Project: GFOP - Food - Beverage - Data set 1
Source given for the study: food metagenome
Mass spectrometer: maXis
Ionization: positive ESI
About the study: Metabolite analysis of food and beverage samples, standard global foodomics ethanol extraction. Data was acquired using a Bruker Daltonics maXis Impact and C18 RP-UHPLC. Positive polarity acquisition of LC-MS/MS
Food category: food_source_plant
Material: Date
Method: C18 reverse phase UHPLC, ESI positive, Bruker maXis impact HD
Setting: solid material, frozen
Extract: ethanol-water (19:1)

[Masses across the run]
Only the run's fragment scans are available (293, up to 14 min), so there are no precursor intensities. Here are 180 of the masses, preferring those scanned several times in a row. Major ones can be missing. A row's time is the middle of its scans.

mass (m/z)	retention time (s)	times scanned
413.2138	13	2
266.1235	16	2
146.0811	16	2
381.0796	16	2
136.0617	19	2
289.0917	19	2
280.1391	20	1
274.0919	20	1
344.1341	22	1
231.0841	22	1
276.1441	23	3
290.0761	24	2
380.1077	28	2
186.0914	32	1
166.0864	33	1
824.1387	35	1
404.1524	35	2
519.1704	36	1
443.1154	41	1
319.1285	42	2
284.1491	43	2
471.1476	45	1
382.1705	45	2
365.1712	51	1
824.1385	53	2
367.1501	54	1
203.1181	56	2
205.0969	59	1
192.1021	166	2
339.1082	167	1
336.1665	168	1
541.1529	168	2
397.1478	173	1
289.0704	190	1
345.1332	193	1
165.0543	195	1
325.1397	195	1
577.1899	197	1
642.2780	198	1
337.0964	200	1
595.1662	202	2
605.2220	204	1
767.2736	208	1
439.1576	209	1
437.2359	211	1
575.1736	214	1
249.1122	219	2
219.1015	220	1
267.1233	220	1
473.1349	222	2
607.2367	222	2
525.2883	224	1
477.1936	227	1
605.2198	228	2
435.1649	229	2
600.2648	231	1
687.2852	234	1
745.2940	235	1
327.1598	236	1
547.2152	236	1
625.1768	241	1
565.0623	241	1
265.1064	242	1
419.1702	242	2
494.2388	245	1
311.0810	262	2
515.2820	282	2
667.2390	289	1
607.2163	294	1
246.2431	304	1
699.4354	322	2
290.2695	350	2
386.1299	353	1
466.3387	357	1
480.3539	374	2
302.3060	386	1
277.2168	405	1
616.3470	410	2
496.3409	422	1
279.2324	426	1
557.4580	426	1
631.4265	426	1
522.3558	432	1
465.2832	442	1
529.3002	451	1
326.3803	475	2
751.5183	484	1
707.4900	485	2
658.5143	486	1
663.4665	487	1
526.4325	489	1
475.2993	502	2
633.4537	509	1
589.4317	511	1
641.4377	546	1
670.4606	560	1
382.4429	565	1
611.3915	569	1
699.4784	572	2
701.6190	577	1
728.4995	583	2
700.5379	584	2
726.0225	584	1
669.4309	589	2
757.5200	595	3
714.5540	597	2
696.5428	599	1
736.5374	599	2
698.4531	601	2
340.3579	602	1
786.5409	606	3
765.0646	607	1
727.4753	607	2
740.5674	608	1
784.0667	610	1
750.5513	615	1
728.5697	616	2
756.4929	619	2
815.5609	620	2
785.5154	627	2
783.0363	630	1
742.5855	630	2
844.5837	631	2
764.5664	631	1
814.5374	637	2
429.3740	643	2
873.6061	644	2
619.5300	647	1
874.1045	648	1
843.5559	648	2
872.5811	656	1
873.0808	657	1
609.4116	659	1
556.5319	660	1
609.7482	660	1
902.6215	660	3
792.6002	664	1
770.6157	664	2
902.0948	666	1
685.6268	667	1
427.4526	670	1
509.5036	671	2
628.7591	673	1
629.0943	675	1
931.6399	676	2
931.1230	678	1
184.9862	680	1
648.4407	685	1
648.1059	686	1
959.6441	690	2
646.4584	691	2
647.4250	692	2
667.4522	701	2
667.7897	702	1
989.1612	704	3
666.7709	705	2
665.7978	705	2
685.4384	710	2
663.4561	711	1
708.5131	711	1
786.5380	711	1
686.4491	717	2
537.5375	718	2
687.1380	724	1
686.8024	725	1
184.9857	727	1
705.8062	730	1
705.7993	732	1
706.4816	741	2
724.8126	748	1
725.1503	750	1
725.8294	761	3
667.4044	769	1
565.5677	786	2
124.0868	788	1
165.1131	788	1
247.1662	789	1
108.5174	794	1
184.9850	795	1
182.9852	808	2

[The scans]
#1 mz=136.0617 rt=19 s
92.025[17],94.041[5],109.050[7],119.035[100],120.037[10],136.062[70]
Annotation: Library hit: Adenine; C5H5N5; [M+H]+; Nc1ncnc2[nH]cnc12.
Peaks: 92.025 = C4H2N3+; 94.041 = C4H4N3+; 109.050 = C4H5N4+; 119.035 = C5H3N4+; 136.062 = precursor

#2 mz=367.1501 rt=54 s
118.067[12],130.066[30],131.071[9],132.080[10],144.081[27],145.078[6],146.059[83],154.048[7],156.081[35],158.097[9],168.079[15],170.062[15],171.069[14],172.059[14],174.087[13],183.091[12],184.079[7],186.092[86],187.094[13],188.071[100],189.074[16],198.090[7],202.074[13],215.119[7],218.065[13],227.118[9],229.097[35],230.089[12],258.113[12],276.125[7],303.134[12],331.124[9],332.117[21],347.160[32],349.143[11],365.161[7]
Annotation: Level 3: C17H22N2O7 | [M+H]+ | 1-beta-D-Glucopyranosyl-L-tryptophan or isomer | NC(Cc1cn(C2OC(CO)C(O)C(O)C2O)c2ccccc12)C(=O)O.
Peaks: 132.080 = C9H10N+; 144.081 = C10H10N+; 146.059 = C9H8NO+; 156.081 = C11H10N+; 158.097 = C11H12N+; 168.079 = C9H12O3+•; 183.091 = C12H11N2+; 186.092 = C12H12NO+; 188.071 = C11H10NO2+; 198.090 = C13H12NO+; 218.065 = C8H12NO6+; 229.097 = C13H13N2O2+; 258.113 = C15H16NO3+; 276.125 = C15H18NO4+; 303.134 = C16H19N2O4+

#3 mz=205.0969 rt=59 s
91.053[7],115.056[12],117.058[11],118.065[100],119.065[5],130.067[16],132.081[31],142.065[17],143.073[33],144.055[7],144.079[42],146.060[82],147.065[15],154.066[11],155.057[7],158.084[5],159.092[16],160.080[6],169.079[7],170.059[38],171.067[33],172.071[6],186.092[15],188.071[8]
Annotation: Likely Tryptophan, NC(Cc1c[nH]c2ccccc12)C(=O)O (C11H12N2O2, [M+H]+). Likely class: Indoles and derivatives.
Peaks: 91.053 = C7H7+; 117.058 = C8H7N+•; 118.065 = C8H8N+; 132.081 = C9H10N+; 142.065 = C10H8N+; 143.073 = C10H9N+•; 146.060 = C9H8NO+; 159.092 = C10H11N2+ tryptophan immonium; 188.071 = C11H10NO2+
Candidates for C11H12N2O2 [M+H]+, with the chance of each: Tryptophan, NC(Cc1c[nH]c2ccccc12)C(=O)O (71%); not listed (29%)

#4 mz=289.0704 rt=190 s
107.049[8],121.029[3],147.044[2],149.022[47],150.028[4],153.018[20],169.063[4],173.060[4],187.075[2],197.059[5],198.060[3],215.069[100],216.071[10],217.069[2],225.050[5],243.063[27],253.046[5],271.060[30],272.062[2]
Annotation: [M+H]+ of C15H12O6. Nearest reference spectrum Dihydrokaempferol, O=C1c2c(O)cc(O)cc2OC(c2ccc(O)cc2)C1O; the fit is partial, so an isomer is as likely. Alternative with the same formula: Maesopsin (O=C1c2c(O)cc(O)cc2OC1(O)Cc1ccc(O)cc1).
Peaks: 107.049 = C7H7O+; 121.029 = C7H5O2+; 149.022 = C8H5O3+; 153.018 = C7H5O4+; 197.059 = C13H9O2+; 215.069 = C13H11O3+; 271.060 = C15H11O5+

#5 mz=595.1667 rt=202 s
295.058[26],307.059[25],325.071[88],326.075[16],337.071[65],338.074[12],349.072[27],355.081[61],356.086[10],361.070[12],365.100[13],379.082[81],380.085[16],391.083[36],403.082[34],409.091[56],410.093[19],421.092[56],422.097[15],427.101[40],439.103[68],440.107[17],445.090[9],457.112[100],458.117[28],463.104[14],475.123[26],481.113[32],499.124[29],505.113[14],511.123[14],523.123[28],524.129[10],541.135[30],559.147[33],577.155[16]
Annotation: C27H30O15, seen as [M+H]+. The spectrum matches Vicenin 2, O=c1cc(-c2ccc(O)cc2)oc2c(C3OC(CO)C(O)C(O)C3O)c(O)c(C3OC(CO)C(O)C(O)C3O)c(O)c12 (MSI level 2). Alternative with the same formula: 5,7-dihydroxy-3-(4-hydroxyphenyl)-6,8-bis[3,4,5-trihydroxy-6-(hydroxymethyl)oxan-2-yl]chromen-4-one (O=c1c(-c2ccc(O)cc2)coc2c(C3OC(CO)C(O)C(O)C3O)c(O)c(C3OC(CO)C(O)C(O)C3O)c(O)c12). Compound class: Flavonoids.
Peaks: 295.058 = C17H11O5+; 307.059 = C18H11O5+; 325.071 = C18H13O6+; 337.071 = C19H13O6+; 355.081 = C19H15O7+; 365.100 = C21H17O6+; 427.101 = C22H19O9+; 457.112 = C23H21O10+; 463.104 = C25H19O9+; 475.123 = C23H23O11+; 481.113 = C25H21O10+; 499.124 = C25H23O11+; 511.123 = C26H23O11+; 523.123 = C27H23O11+; 541.135 = C27H25O12+; 559.147 = C27H27O13+; 577.155 = C27H29O14+

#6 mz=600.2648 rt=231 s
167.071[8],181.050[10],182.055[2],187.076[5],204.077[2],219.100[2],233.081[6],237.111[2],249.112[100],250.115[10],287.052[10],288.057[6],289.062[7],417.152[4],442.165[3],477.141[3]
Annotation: C28H38O13, [M+NH4]+: Lyoniresinol 9'-glucoside or an isomer (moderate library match). COc1cc(C2c3c(cc(OC)c(O)c3OC)CC(CO)C2COC2OC(CO)C(O)C(O)C2O)cc(OC)c1O Could also be COc1cc(C2c3cc(OC)c(OC4OC(CO)C(O)C(O)C4O)c(OC)c3CC(CO)C2CO)cc(OC)c1O.
Peaks: 167.071 = C9H11O3+; 187.076 = C12H11O2+; 237.111 = C13H17O4+; 249.112 = C14H17O4+

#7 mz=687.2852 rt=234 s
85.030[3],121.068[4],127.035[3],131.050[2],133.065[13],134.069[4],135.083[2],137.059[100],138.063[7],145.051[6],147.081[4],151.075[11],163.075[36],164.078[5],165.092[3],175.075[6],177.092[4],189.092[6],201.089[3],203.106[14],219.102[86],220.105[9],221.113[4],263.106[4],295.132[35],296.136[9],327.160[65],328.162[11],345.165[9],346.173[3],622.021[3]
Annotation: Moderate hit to Secoisolariciresinol diglucoside, COc1cc(CC(COC2OC(CO)C(O)C(O)C2O)C(COC2OC(CO)C(O)C(O)C2O)Cc2ccc(O)c(OC)c2)ccc1O; C32H46O16 as [M+H]+. The formula is firmer than the structure.
Peaks: 133.065 = C9H9O+; 137.059 = C8H9O2+; 145.051 = C6H9O4+; 147.081 = C10H11O+; 151.075 = C9H11O2+; 163.075 = C10H11O2+; 189.092 = C12H13O2+; 203.106 = C13H15O2+; 295.132 = C19H19O3+; 327.160 = C20H23O4+; 345.165 = C27H21+

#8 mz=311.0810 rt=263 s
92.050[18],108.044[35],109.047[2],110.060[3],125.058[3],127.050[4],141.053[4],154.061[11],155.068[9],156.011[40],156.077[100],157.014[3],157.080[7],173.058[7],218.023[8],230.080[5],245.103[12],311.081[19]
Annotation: Likely Sulfadimethoxine, COc1cc(NS(=O)(=O)c2ccc(N)cc2)nc(OC)n1 (C12H14N4O4S, [M+H]+). Likely class: Benzene and substituted derivatives.
Peaks: 92.050 = C6H6N+; 108.044 = C6H6NO+; 154.061 = C6H8N3O2+; 156.011 = C6H6NO2S+; 156.077 = C6H10N3O2+; 218.023 = C6H8N3O4S+; 245.103 = C12H13N4O2+; 311.081 = precursor
Candidates for C12H14N4O4S [M+H]+, with the chance of each: Sulfadimethoxine, COc1cc(NS(=O)(=O)c2ccc(N)cc2)nc(OC)n1 (79%); sulphamoprine, COc1cc(OC)nc(NS(=O)(=O)c2ccc(N)cc2)n1 (9%); Sulfadoxine, COc1ncnc(NS(=O)(=O)c2ccc(N)cc2)c1OC (5%); not listed (7%)

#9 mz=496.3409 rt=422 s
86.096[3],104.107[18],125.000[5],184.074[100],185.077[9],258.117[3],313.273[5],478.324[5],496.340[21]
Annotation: LPC 16:0, C24H50NO7P, [M+H]+; lysophosphatidylcholine by its class-specific fragments.
Peaks: 104.107 = C5H14NO+; 125.000 = C2H6O4P+; 184.074 = C5H15NO4P+; 313.273 = C19H37O3+; 496.340 = precursor

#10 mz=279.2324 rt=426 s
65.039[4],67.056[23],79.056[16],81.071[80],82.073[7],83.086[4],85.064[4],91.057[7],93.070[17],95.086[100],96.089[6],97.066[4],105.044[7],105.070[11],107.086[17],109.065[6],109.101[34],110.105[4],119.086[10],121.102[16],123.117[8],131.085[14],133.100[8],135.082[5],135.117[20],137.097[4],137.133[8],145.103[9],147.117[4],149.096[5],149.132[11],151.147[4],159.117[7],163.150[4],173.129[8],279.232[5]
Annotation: Probably FA 18:3, C18H30O2, as [M+H]+.
Peaks: 81.071 = C6H9+; 83.086 = C6H11+; 93.070 = C7H9+; 95.086 = C7H11+; 105.070 = C8H9+; 107.086 = C8H11+; 109.065 = C7H9O+; 109.101 = C8H13+; 119.086 = C9H11+; 123.117 = C9H15+; 131.085 = C10H11+; 133.100 = C10H13+; 135.117 = C10H15+; 137.133 = C10H17+; 147.117 = C11H15+; 149.096 = C10H13O+; 149.132 = C11H17+; 279.232 = precursor

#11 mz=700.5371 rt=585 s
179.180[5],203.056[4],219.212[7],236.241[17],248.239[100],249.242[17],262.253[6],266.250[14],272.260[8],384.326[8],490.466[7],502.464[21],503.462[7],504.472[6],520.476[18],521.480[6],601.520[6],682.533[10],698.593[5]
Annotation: Tentatively the lipid HexCer 33:2;O3 (C39H73NO9, [M+H]+).
Peaks: 179.180 = C13H23+; 203.056 = C8H11O6+; 219.212 = C16H27+; 248.239 = C17H30N+; 262.253 = C18H32N+; 272.260 = C16H34NO2+; 384.326 = C26H42NO+; 502.464 = C33H60NO2+; 503.462 = C37H59+; 520.476 = C33H62NO3+

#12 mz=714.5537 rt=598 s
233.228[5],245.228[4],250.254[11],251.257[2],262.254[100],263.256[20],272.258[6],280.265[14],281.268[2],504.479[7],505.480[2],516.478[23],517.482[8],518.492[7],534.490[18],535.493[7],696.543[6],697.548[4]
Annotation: Tentatively the lipid HexCer 34:2;O3 (C40H75NO9, [M+H]+).
Peaks: 233.228 = C17H29+; 245.228 = C18H29+; 250.254 = C17H32N+; 262.254 = C18H32N+; 272.258 = C16H34NO2+; 280.265 = C18H34NO+; 504.479 = C33H62NO2+; 516.478 = C34H62NO2+; 518.492 = C34H64NO2+; 534.490 = C34H64NO3+; 696.543 = C40H74NO8+

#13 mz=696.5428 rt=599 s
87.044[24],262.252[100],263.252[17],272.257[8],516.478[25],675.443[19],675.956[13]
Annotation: Appears at about the same time as scan 12, and the two masses fit one molecule, C40H75NO9, as [M+H]+ there and [M+H-H2O]+ here. Without that clue: Probably HexCer 34:3;O2, C40H73NO8, as [M+H]+.
Peaks: 87.044 = C4H7O2+; 262.252 = C18H32N+; 272.257 = C16H34NO2+; 516.478 = C34H62NO2+

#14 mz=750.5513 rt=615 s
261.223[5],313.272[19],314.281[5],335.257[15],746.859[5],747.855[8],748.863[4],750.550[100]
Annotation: Probably HexCer 35:2;O3, C41H77NO9, as [M+Na]+. Another ion of the same compound would help confirm this.
Peaks: 261.223 = C18H29O+; 313.272 = C19H37O3+; 314.281 = C20H37NNa+; 750.550 = precursor

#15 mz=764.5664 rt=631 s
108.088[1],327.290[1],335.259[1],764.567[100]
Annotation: Probably HexCer 36:2;O3, C42H79NO9, as [M+Na]+. Another ion of the same compound would help confirm this.
Peaks: 327.290 = C20H39O3+; 335.259 = C21H35O3+; 764.567 = precursor

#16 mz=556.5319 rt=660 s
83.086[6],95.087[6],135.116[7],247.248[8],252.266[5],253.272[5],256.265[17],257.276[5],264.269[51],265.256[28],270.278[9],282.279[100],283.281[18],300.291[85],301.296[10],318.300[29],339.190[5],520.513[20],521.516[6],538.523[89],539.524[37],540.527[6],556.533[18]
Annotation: Probably Cer 34:0;O3, C34H69NO4, as [M+H]+.
Peaks: 83.086 = C6H11+; 135.116 = C10H15+; 256.265 = C16H34NO+; 264.269 = C18H34N+; 270.278 = C17H36NO+; 282.279 = C18H36NO+; 300.291 = C18H38NO2+; 318.300 = C18H40NO3+; 538.523 = C34H68NO3+; 556.533 = precursor

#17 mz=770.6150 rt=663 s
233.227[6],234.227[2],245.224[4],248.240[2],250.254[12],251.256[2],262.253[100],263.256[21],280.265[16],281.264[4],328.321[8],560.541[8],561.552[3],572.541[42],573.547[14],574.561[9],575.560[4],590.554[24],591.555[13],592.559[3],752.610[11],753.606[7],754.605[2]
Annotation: [M+H]+ of HexCer 38:2;O3, C44H83NO9.
Peaks: 233.227 = C17H29+; 250.254 = C17H32N+; 262.253 = C18H32N+; 280.265 = C18H34NO+; 328.321 = C20H42NO2+; 560.541 = C37H70NO2+; 572.541 = C38H70NO2+; 573.547 = C35H73O5+; 590.554 = C38H72NO3+

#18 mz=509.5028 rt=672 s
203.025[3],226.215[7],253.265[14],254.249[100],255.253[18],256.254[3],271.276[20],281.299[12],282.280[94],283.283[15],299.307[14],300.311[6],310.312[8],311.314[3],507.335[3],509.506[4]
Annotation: [M+H]+ of C32H64N2O2; a weak lead is N-[2-(tetradecanoylamino)ethyl]hexadecanamide, CCCCCCCCCCCCCCCC(=O)NCCNC(=O)CCCCCCCCCCCCC or something close to it. Likely class: Fatty Acyls.
Peaks: 226.215 = C14H28NO+; 253.265 = C16H33N2+; 254.249 = C16H32NO+; 271.276 = C16H35N2O+; 282.280 = C18H36NO+; 299.307 = C18H39N2O+; 310.312 = C20H40NO+; 509.506 = precursor

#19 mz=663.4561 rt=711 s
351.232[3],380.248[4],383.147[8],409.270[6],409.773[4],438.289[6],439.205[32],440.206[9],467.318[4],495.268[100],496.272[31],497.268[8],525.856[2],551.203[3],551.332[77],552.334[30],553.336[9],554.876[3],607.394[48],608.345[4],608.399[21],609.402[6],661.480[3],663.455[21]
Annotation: Tris(2,4-di-tert-butylphenyl)phosphate, C42H63O4P, [M+H]+, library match (level 2). SMILES CC(C)(C)c1ccc(OP(=O)(Oc2ccc(C(C)(C)C)cc2C(C)(C)C)Oc2ccc(C(C)(C)C)cc2C(C)(C)C)c(C(C)(C)C)c1.
Peaks: 439.205 = C26H32O4P+; 495.268 = C30H40O4P+; 551.332 = C34H48O4P+; 607.394 = C38H56O4P+; 663.455 = precursor

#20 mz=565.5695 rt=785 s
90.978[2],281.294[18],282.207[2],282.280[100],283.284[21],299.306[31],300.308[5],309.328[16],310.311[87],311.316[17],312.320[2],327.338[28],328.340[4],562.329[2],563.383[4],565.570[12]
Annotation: [M+H]+ of C36H72N2O2; a weak lead is N-[2-(hexadecanoylamino)ethyl]octadecanamide, CCCCCCCCCCCCCCCCCC(=O)NCCNC(=O)CCCCCCCCCCCCCCC or something close to it. Likely class: Fatty Acyls.
Peaks: 281.294 = C18H37N2+; 282.280 = C18H36NO+; 299.306 = C18H39N2O+; 309.328 = C20H41N2+; 310.311 = C20H40NO+; 327.338 = C20H43N2O+; 565.570 = precursor

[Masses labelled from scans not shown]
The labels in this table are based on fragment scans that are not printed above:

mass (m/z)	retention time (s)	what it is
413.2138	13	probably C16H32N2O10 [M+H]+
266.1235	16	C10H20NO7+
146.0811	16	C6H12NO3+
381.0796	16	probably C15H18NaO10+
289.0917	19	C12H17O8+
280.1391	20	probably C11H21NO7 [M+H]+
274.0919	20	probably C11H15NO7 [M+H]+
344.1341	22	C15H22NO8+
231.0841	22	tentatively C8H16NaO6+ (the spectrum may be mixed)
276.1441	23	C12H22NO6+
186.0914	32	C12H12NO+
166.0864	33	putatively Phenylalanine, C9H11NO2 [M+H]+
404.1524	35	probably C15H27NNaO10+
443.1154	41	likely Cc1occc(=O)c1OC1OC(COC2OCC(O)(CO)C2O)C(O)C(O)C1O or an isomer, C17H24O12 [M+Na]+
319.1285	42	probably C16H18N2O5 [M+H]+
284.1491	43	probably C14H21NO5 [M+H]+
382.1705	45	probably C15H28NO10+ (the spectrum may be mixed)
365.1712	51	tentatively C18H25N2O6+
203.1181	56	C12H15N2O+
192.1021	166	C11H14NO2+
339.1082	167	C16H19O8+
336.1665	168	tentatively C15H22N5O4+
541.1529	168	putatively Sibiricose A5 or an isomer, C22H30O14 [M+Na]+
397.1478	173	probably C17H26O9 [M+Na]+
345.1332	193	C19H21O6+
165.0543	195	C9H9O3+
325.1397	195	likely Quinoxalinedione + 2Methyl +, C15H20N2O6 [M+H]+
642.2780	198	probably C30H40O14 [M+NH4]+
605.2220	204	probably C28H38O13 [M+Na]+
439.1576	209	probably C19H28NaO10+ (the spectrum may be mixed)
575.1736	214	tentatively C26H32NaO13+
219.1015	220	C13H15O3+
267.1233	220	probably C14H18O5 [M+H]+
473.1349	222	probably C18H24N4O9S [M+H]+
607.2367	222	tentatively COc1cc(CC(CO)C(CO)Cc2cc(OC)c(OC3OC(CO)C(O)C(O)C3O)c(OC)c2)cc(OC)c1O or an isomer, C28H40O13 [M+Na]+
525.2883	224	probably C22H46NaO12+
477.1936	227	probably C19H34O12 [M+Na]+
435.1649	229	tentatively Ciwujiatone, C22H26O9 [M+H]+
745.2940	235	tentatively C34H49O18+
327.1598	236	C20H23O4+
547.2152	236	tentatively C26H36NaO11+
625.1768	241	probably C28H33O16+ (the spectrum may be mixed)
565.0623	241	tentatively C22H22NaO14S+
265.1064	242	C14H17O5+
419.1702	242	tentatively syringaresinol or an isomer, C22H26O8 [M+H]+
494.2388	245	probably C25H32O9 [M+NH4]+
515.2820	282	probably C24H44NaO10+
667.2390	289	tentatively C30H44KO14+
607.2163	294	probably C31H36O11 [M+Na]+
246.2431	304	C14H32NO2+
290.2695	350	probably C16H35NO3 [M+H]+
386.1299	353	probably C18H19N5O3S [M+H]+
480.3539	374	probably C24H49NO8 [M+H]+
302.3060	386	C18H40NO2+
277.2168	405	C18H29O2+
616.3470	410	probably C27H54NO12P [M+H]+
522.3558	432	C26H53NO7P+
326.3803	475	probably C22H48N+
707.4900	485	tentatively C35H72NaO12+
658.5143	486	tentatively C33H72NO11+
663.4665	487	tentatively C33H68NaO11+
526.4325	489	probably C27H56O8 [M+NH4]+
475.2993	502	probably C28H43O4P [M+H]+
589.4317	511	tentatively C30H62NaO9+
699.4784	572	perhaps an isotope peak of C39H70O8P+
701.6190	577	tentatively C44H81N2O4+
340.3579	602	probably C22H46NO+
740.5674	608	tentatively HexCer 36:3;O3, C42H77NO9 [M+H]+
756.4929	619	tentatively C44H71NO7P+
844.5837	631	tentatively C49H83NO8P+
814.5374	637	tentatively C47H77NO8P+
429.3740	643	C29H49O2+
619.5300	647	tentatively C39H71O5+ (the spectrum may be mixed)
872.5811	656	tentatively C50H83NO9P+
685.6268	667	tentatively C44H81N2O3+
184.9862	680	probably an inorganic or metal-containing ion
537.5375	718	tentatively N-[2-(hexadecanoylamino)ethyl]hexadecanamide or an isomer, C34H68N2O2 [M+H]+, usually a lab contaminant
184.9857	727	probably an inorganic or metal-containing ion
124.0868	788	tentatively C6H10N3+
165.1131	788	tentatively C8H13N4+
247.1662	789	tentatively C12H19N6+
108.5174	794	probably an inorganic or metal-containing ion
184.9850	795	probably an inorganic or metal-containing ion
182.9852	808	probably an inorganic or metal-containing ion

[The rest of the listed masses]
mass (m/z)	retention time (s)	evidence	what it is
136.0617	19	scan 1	putatively Adenine, C5H5N5 [M+H]+
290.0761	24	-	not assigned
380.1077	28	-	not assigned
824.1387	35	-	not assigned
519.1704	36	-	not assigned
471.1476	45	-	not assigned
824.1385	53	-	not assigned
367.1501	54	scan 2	tentatively 1-beta-D-Glucopyranosyl-L-tryptophan or an isomer, C17H22N2O7 [M+H]+
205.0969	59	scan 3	likely Tryptophan, C11H12N2O2 [M+H]+
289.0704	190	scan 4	tentatively Dihydrokaempferol or an isomer, C15H12O6 [M+H]+
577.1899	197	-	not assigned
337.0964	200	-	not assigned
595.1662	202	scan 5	putatively Vicenin 2 or an isomer, C27H30O15 [M+H]+
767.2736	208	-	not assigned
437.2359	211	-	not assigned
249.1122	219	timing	probably [M+H-H2O]+ of the molecule that gives 267.1233 (C14H18O5)
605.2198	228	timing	probably [M+Na]+ of the molecule that gives 600.2648 (tentatively Lyoniresinol 9'-glucoside or an isomer)
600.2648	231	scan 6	tentatively Lyoniresinol 9'-glucoside or an isomer, C28H38O13 [M+NH4]+
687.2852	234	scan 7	tentatively Secoisolariciresinol diglucoside or an isomer, C32H46O16 [M+H]+
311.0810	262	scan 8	likely Sulfadimethoxine, C12H14N4O4S [M+H]+, often an added standard
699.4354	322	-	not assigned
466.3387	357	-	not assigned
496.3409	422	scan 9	LPC 16:0, C24H50NO7P [M+H]+
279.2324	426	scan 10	likely FA 18:3, C18H30O2 [M+H]+
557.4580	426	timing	probably [2M+H]+ of the molecule that gives 279.2324 (likely FA 18:3)
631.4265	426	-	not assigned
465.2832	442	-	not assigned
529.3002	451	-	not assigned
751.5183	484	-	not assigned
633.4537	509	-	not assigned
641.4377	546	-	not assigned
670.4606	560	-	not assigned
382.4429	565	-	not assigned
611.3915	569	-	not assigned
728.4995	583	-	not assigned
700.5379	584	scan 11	tentatively HexCer 33:2;O3, C39H73NO9 [M+H]+
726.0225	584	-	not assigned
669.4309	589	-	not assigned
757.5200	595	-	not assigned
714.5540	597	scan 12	tentatively HexCer 34:2;O3, C40H75NO9 [M+H]+
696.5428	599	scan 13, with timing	likely HexCer 34:3;O2, C40H73NO8 [M+H]+, though it may just be [M+H-H2O]+ of the molecule that gives 714.5540 (tentatively HexCer 34:2;O3)
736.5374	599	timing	probably [M+Na]+ of the molecule that gives 714.5540 (tentatively HexCer 34:2;O3)
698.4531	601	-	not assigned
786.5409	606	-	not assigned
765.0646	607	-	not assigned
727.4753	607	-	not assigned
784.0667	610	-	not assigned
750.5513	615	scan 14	likely HexCer 35:2;O3, C41H77NO9 [M+Na]+
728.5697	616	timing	probably [M+H]+ of the molecule that gives 750.5513 (likely HexCer 35:2;O3)
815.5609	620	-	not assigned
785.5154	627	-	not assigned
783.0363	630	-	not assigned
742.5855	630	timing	probably [M+H]+ of the molecule that gives 764.5664 (likely HexCer 36:2;O3)
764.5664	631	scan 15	likely HexCer 36:2;O3, C42H79NO9 [M+Na]+
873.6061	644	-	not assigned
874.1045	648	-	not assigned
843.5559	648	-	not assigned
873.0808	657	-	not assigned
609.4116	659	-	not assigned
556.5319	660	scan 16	likely Cer 34:0;O3, C34H69NO4 [M+H]+
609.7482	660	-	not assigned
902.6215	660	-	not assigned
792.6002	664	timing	probably [M+Na]+ of the molecule that gives 770.6157 (HexCer 38:2;O3)
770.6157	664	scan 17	HexCer 38:2;O3, C44H83NO9 [M+H]+
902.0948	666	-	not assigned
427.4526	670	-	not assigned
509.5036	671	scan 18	tentatively N-[2-(tetradecanoylamino)ethyl]hexadecanamide or an isomer, C32H64N2O2 [M+H]+, usually a lab contaminant
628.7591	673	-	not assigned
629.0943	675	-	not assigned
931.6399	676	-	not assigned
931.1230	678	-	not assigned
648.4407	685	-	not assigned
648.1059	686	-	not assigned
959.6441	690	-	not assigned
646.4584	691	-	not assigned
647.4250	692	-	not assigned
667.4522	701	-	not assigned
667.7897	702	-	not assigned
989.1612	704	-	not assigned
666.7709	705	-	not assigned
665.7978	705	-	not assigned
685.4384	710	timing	probably [M+Na]+ of the molecule that gives 663.4561 (putatively Tris(2,4-di-tert-butylphenyl)phosphate), usually a lab contaminant
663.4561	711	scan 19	putatively Tris(2,4-di-tert-butylphenyl)phosphate, C42H63O4P [M+H]+, usually a lab contaminant
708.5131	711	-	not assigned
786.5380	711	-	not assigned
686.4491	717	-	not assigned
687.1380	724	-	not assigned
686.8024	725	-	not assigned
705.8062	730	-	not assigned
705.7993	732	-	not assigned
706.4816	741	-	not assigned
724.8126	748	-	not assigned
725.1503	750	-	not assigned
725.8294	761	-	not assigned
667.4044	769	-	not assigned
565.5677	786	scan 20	tentatively N-[2-(hexadecanoylamino)ethyl]octadecanamide or an isomer, C36H72N2O2 [M+H]+, usually a lab contaminant

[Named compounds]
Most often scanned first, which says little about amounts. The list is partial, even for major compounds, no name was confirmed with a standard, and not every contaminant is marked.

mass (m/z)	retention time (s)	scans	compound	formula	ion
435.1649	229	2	tentatively Ciwujiatone	C22H26O9	[M+H]+
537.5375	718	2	tentatively N-[2-(hexadecanoylamino)ethyl]hexadecanamide or an isomer, usually a lab contaminant	C34H68N2O2	[M+H]+
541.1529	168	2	putatively Sibiricose A5 or an isomer	C22H30O14	[M+Na]+
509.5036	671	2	tentatively N-[2-(tetradecanoylamino)ethyl]hexadecanamide or an isomer, usually a lab contaminant	C32H64N2O2	[M+H]+
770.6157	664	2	HexCer 38:2;O3	C44H83NO9	[M+H]+
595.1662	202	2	putatively Vicenin 2 or an isomer	C27H30O15	[M+H]+
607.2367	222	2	tentatively COc1cc(CC(CO)C(CO)Cc2cc(OC)c(OC3OC(CO)C(O)C(O)C3O)c(OC)c2)cc(OC)c1O or an isomer	C28H40O13	[M+Na]+
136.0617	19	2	putatively Adenine	C5H5N5	[M+H]+
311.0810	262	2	likely Sulfadimethoxine, often an added standard	C12H14N4O4S	[M+H]+
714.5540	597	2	tentatively HexCer 34:2;O3	C40H75NO9	[M+H]+
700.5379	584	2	tentatively HexCer 33:2;O3	C39H73NO9	[M+H]+
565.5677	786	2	tentatively N-[2-(hexadecanoylamino)ethyl]octadecanamide or an isomer, usually a lab contaminant	C36H72N2O2	[M+H]+
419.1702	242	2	tentatively syringaresinol or an isomer	C22H26O8	[M+H]+
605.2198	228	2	tentatively Lyoniresinol 9'-glucoside or an isomer	C28H38O13	probably [M+Na]+
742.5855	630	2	likely HexCer 36:2;O3	C42H79NO9	probably [M+H]+
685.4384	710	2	putatively Tris(2,4-di-tert-butylphenyl)phosphate, usually a lab contaminant	C42H63O4P	probably [M+Na]+
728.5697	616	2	likely HexCer 35:2;O3	C41H77NO9	probably [M+H]+
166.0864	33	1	putatively Phenylalanine	C9H11NO2	[M+H]+
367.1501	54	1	tentatively 1-beta-D-Glucopyranosyl-L-tryptophan or an isomer	C17H22N2O7	[M+H]+
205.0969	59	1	likely Tryptophan	C11H12N2O2	[M+H]+
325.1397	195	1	likely Quinoxalinedione + 2Methyl +	C15H20N2O6	[M+H]+
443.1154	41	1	likely Cc1occc(=O)c1OC1OC(COC2OCC(O)(CO)C2O)C(O)C(O)C1O or an isomer	C17H24O12	[M+Na]+
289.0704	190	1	tentatively Dihydrokaempferol or an isomer	C15H12O6	[M+H]+
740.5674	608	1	tentatively HexCer 36:3;O3	C42H77NO9	[M+H]+
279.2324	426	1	likely FA 18:3	C18H30O2	[M+H]+
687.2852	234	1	tentatively Secoisolariciresinol diglucoside or an isomer	C32H46O16	[M+H]+
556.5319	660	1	likely Cer 34:0;O3	C34H69NO4	[M+H]+
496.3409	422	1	LPC 16:0	C24H50NO7P	[M+H]+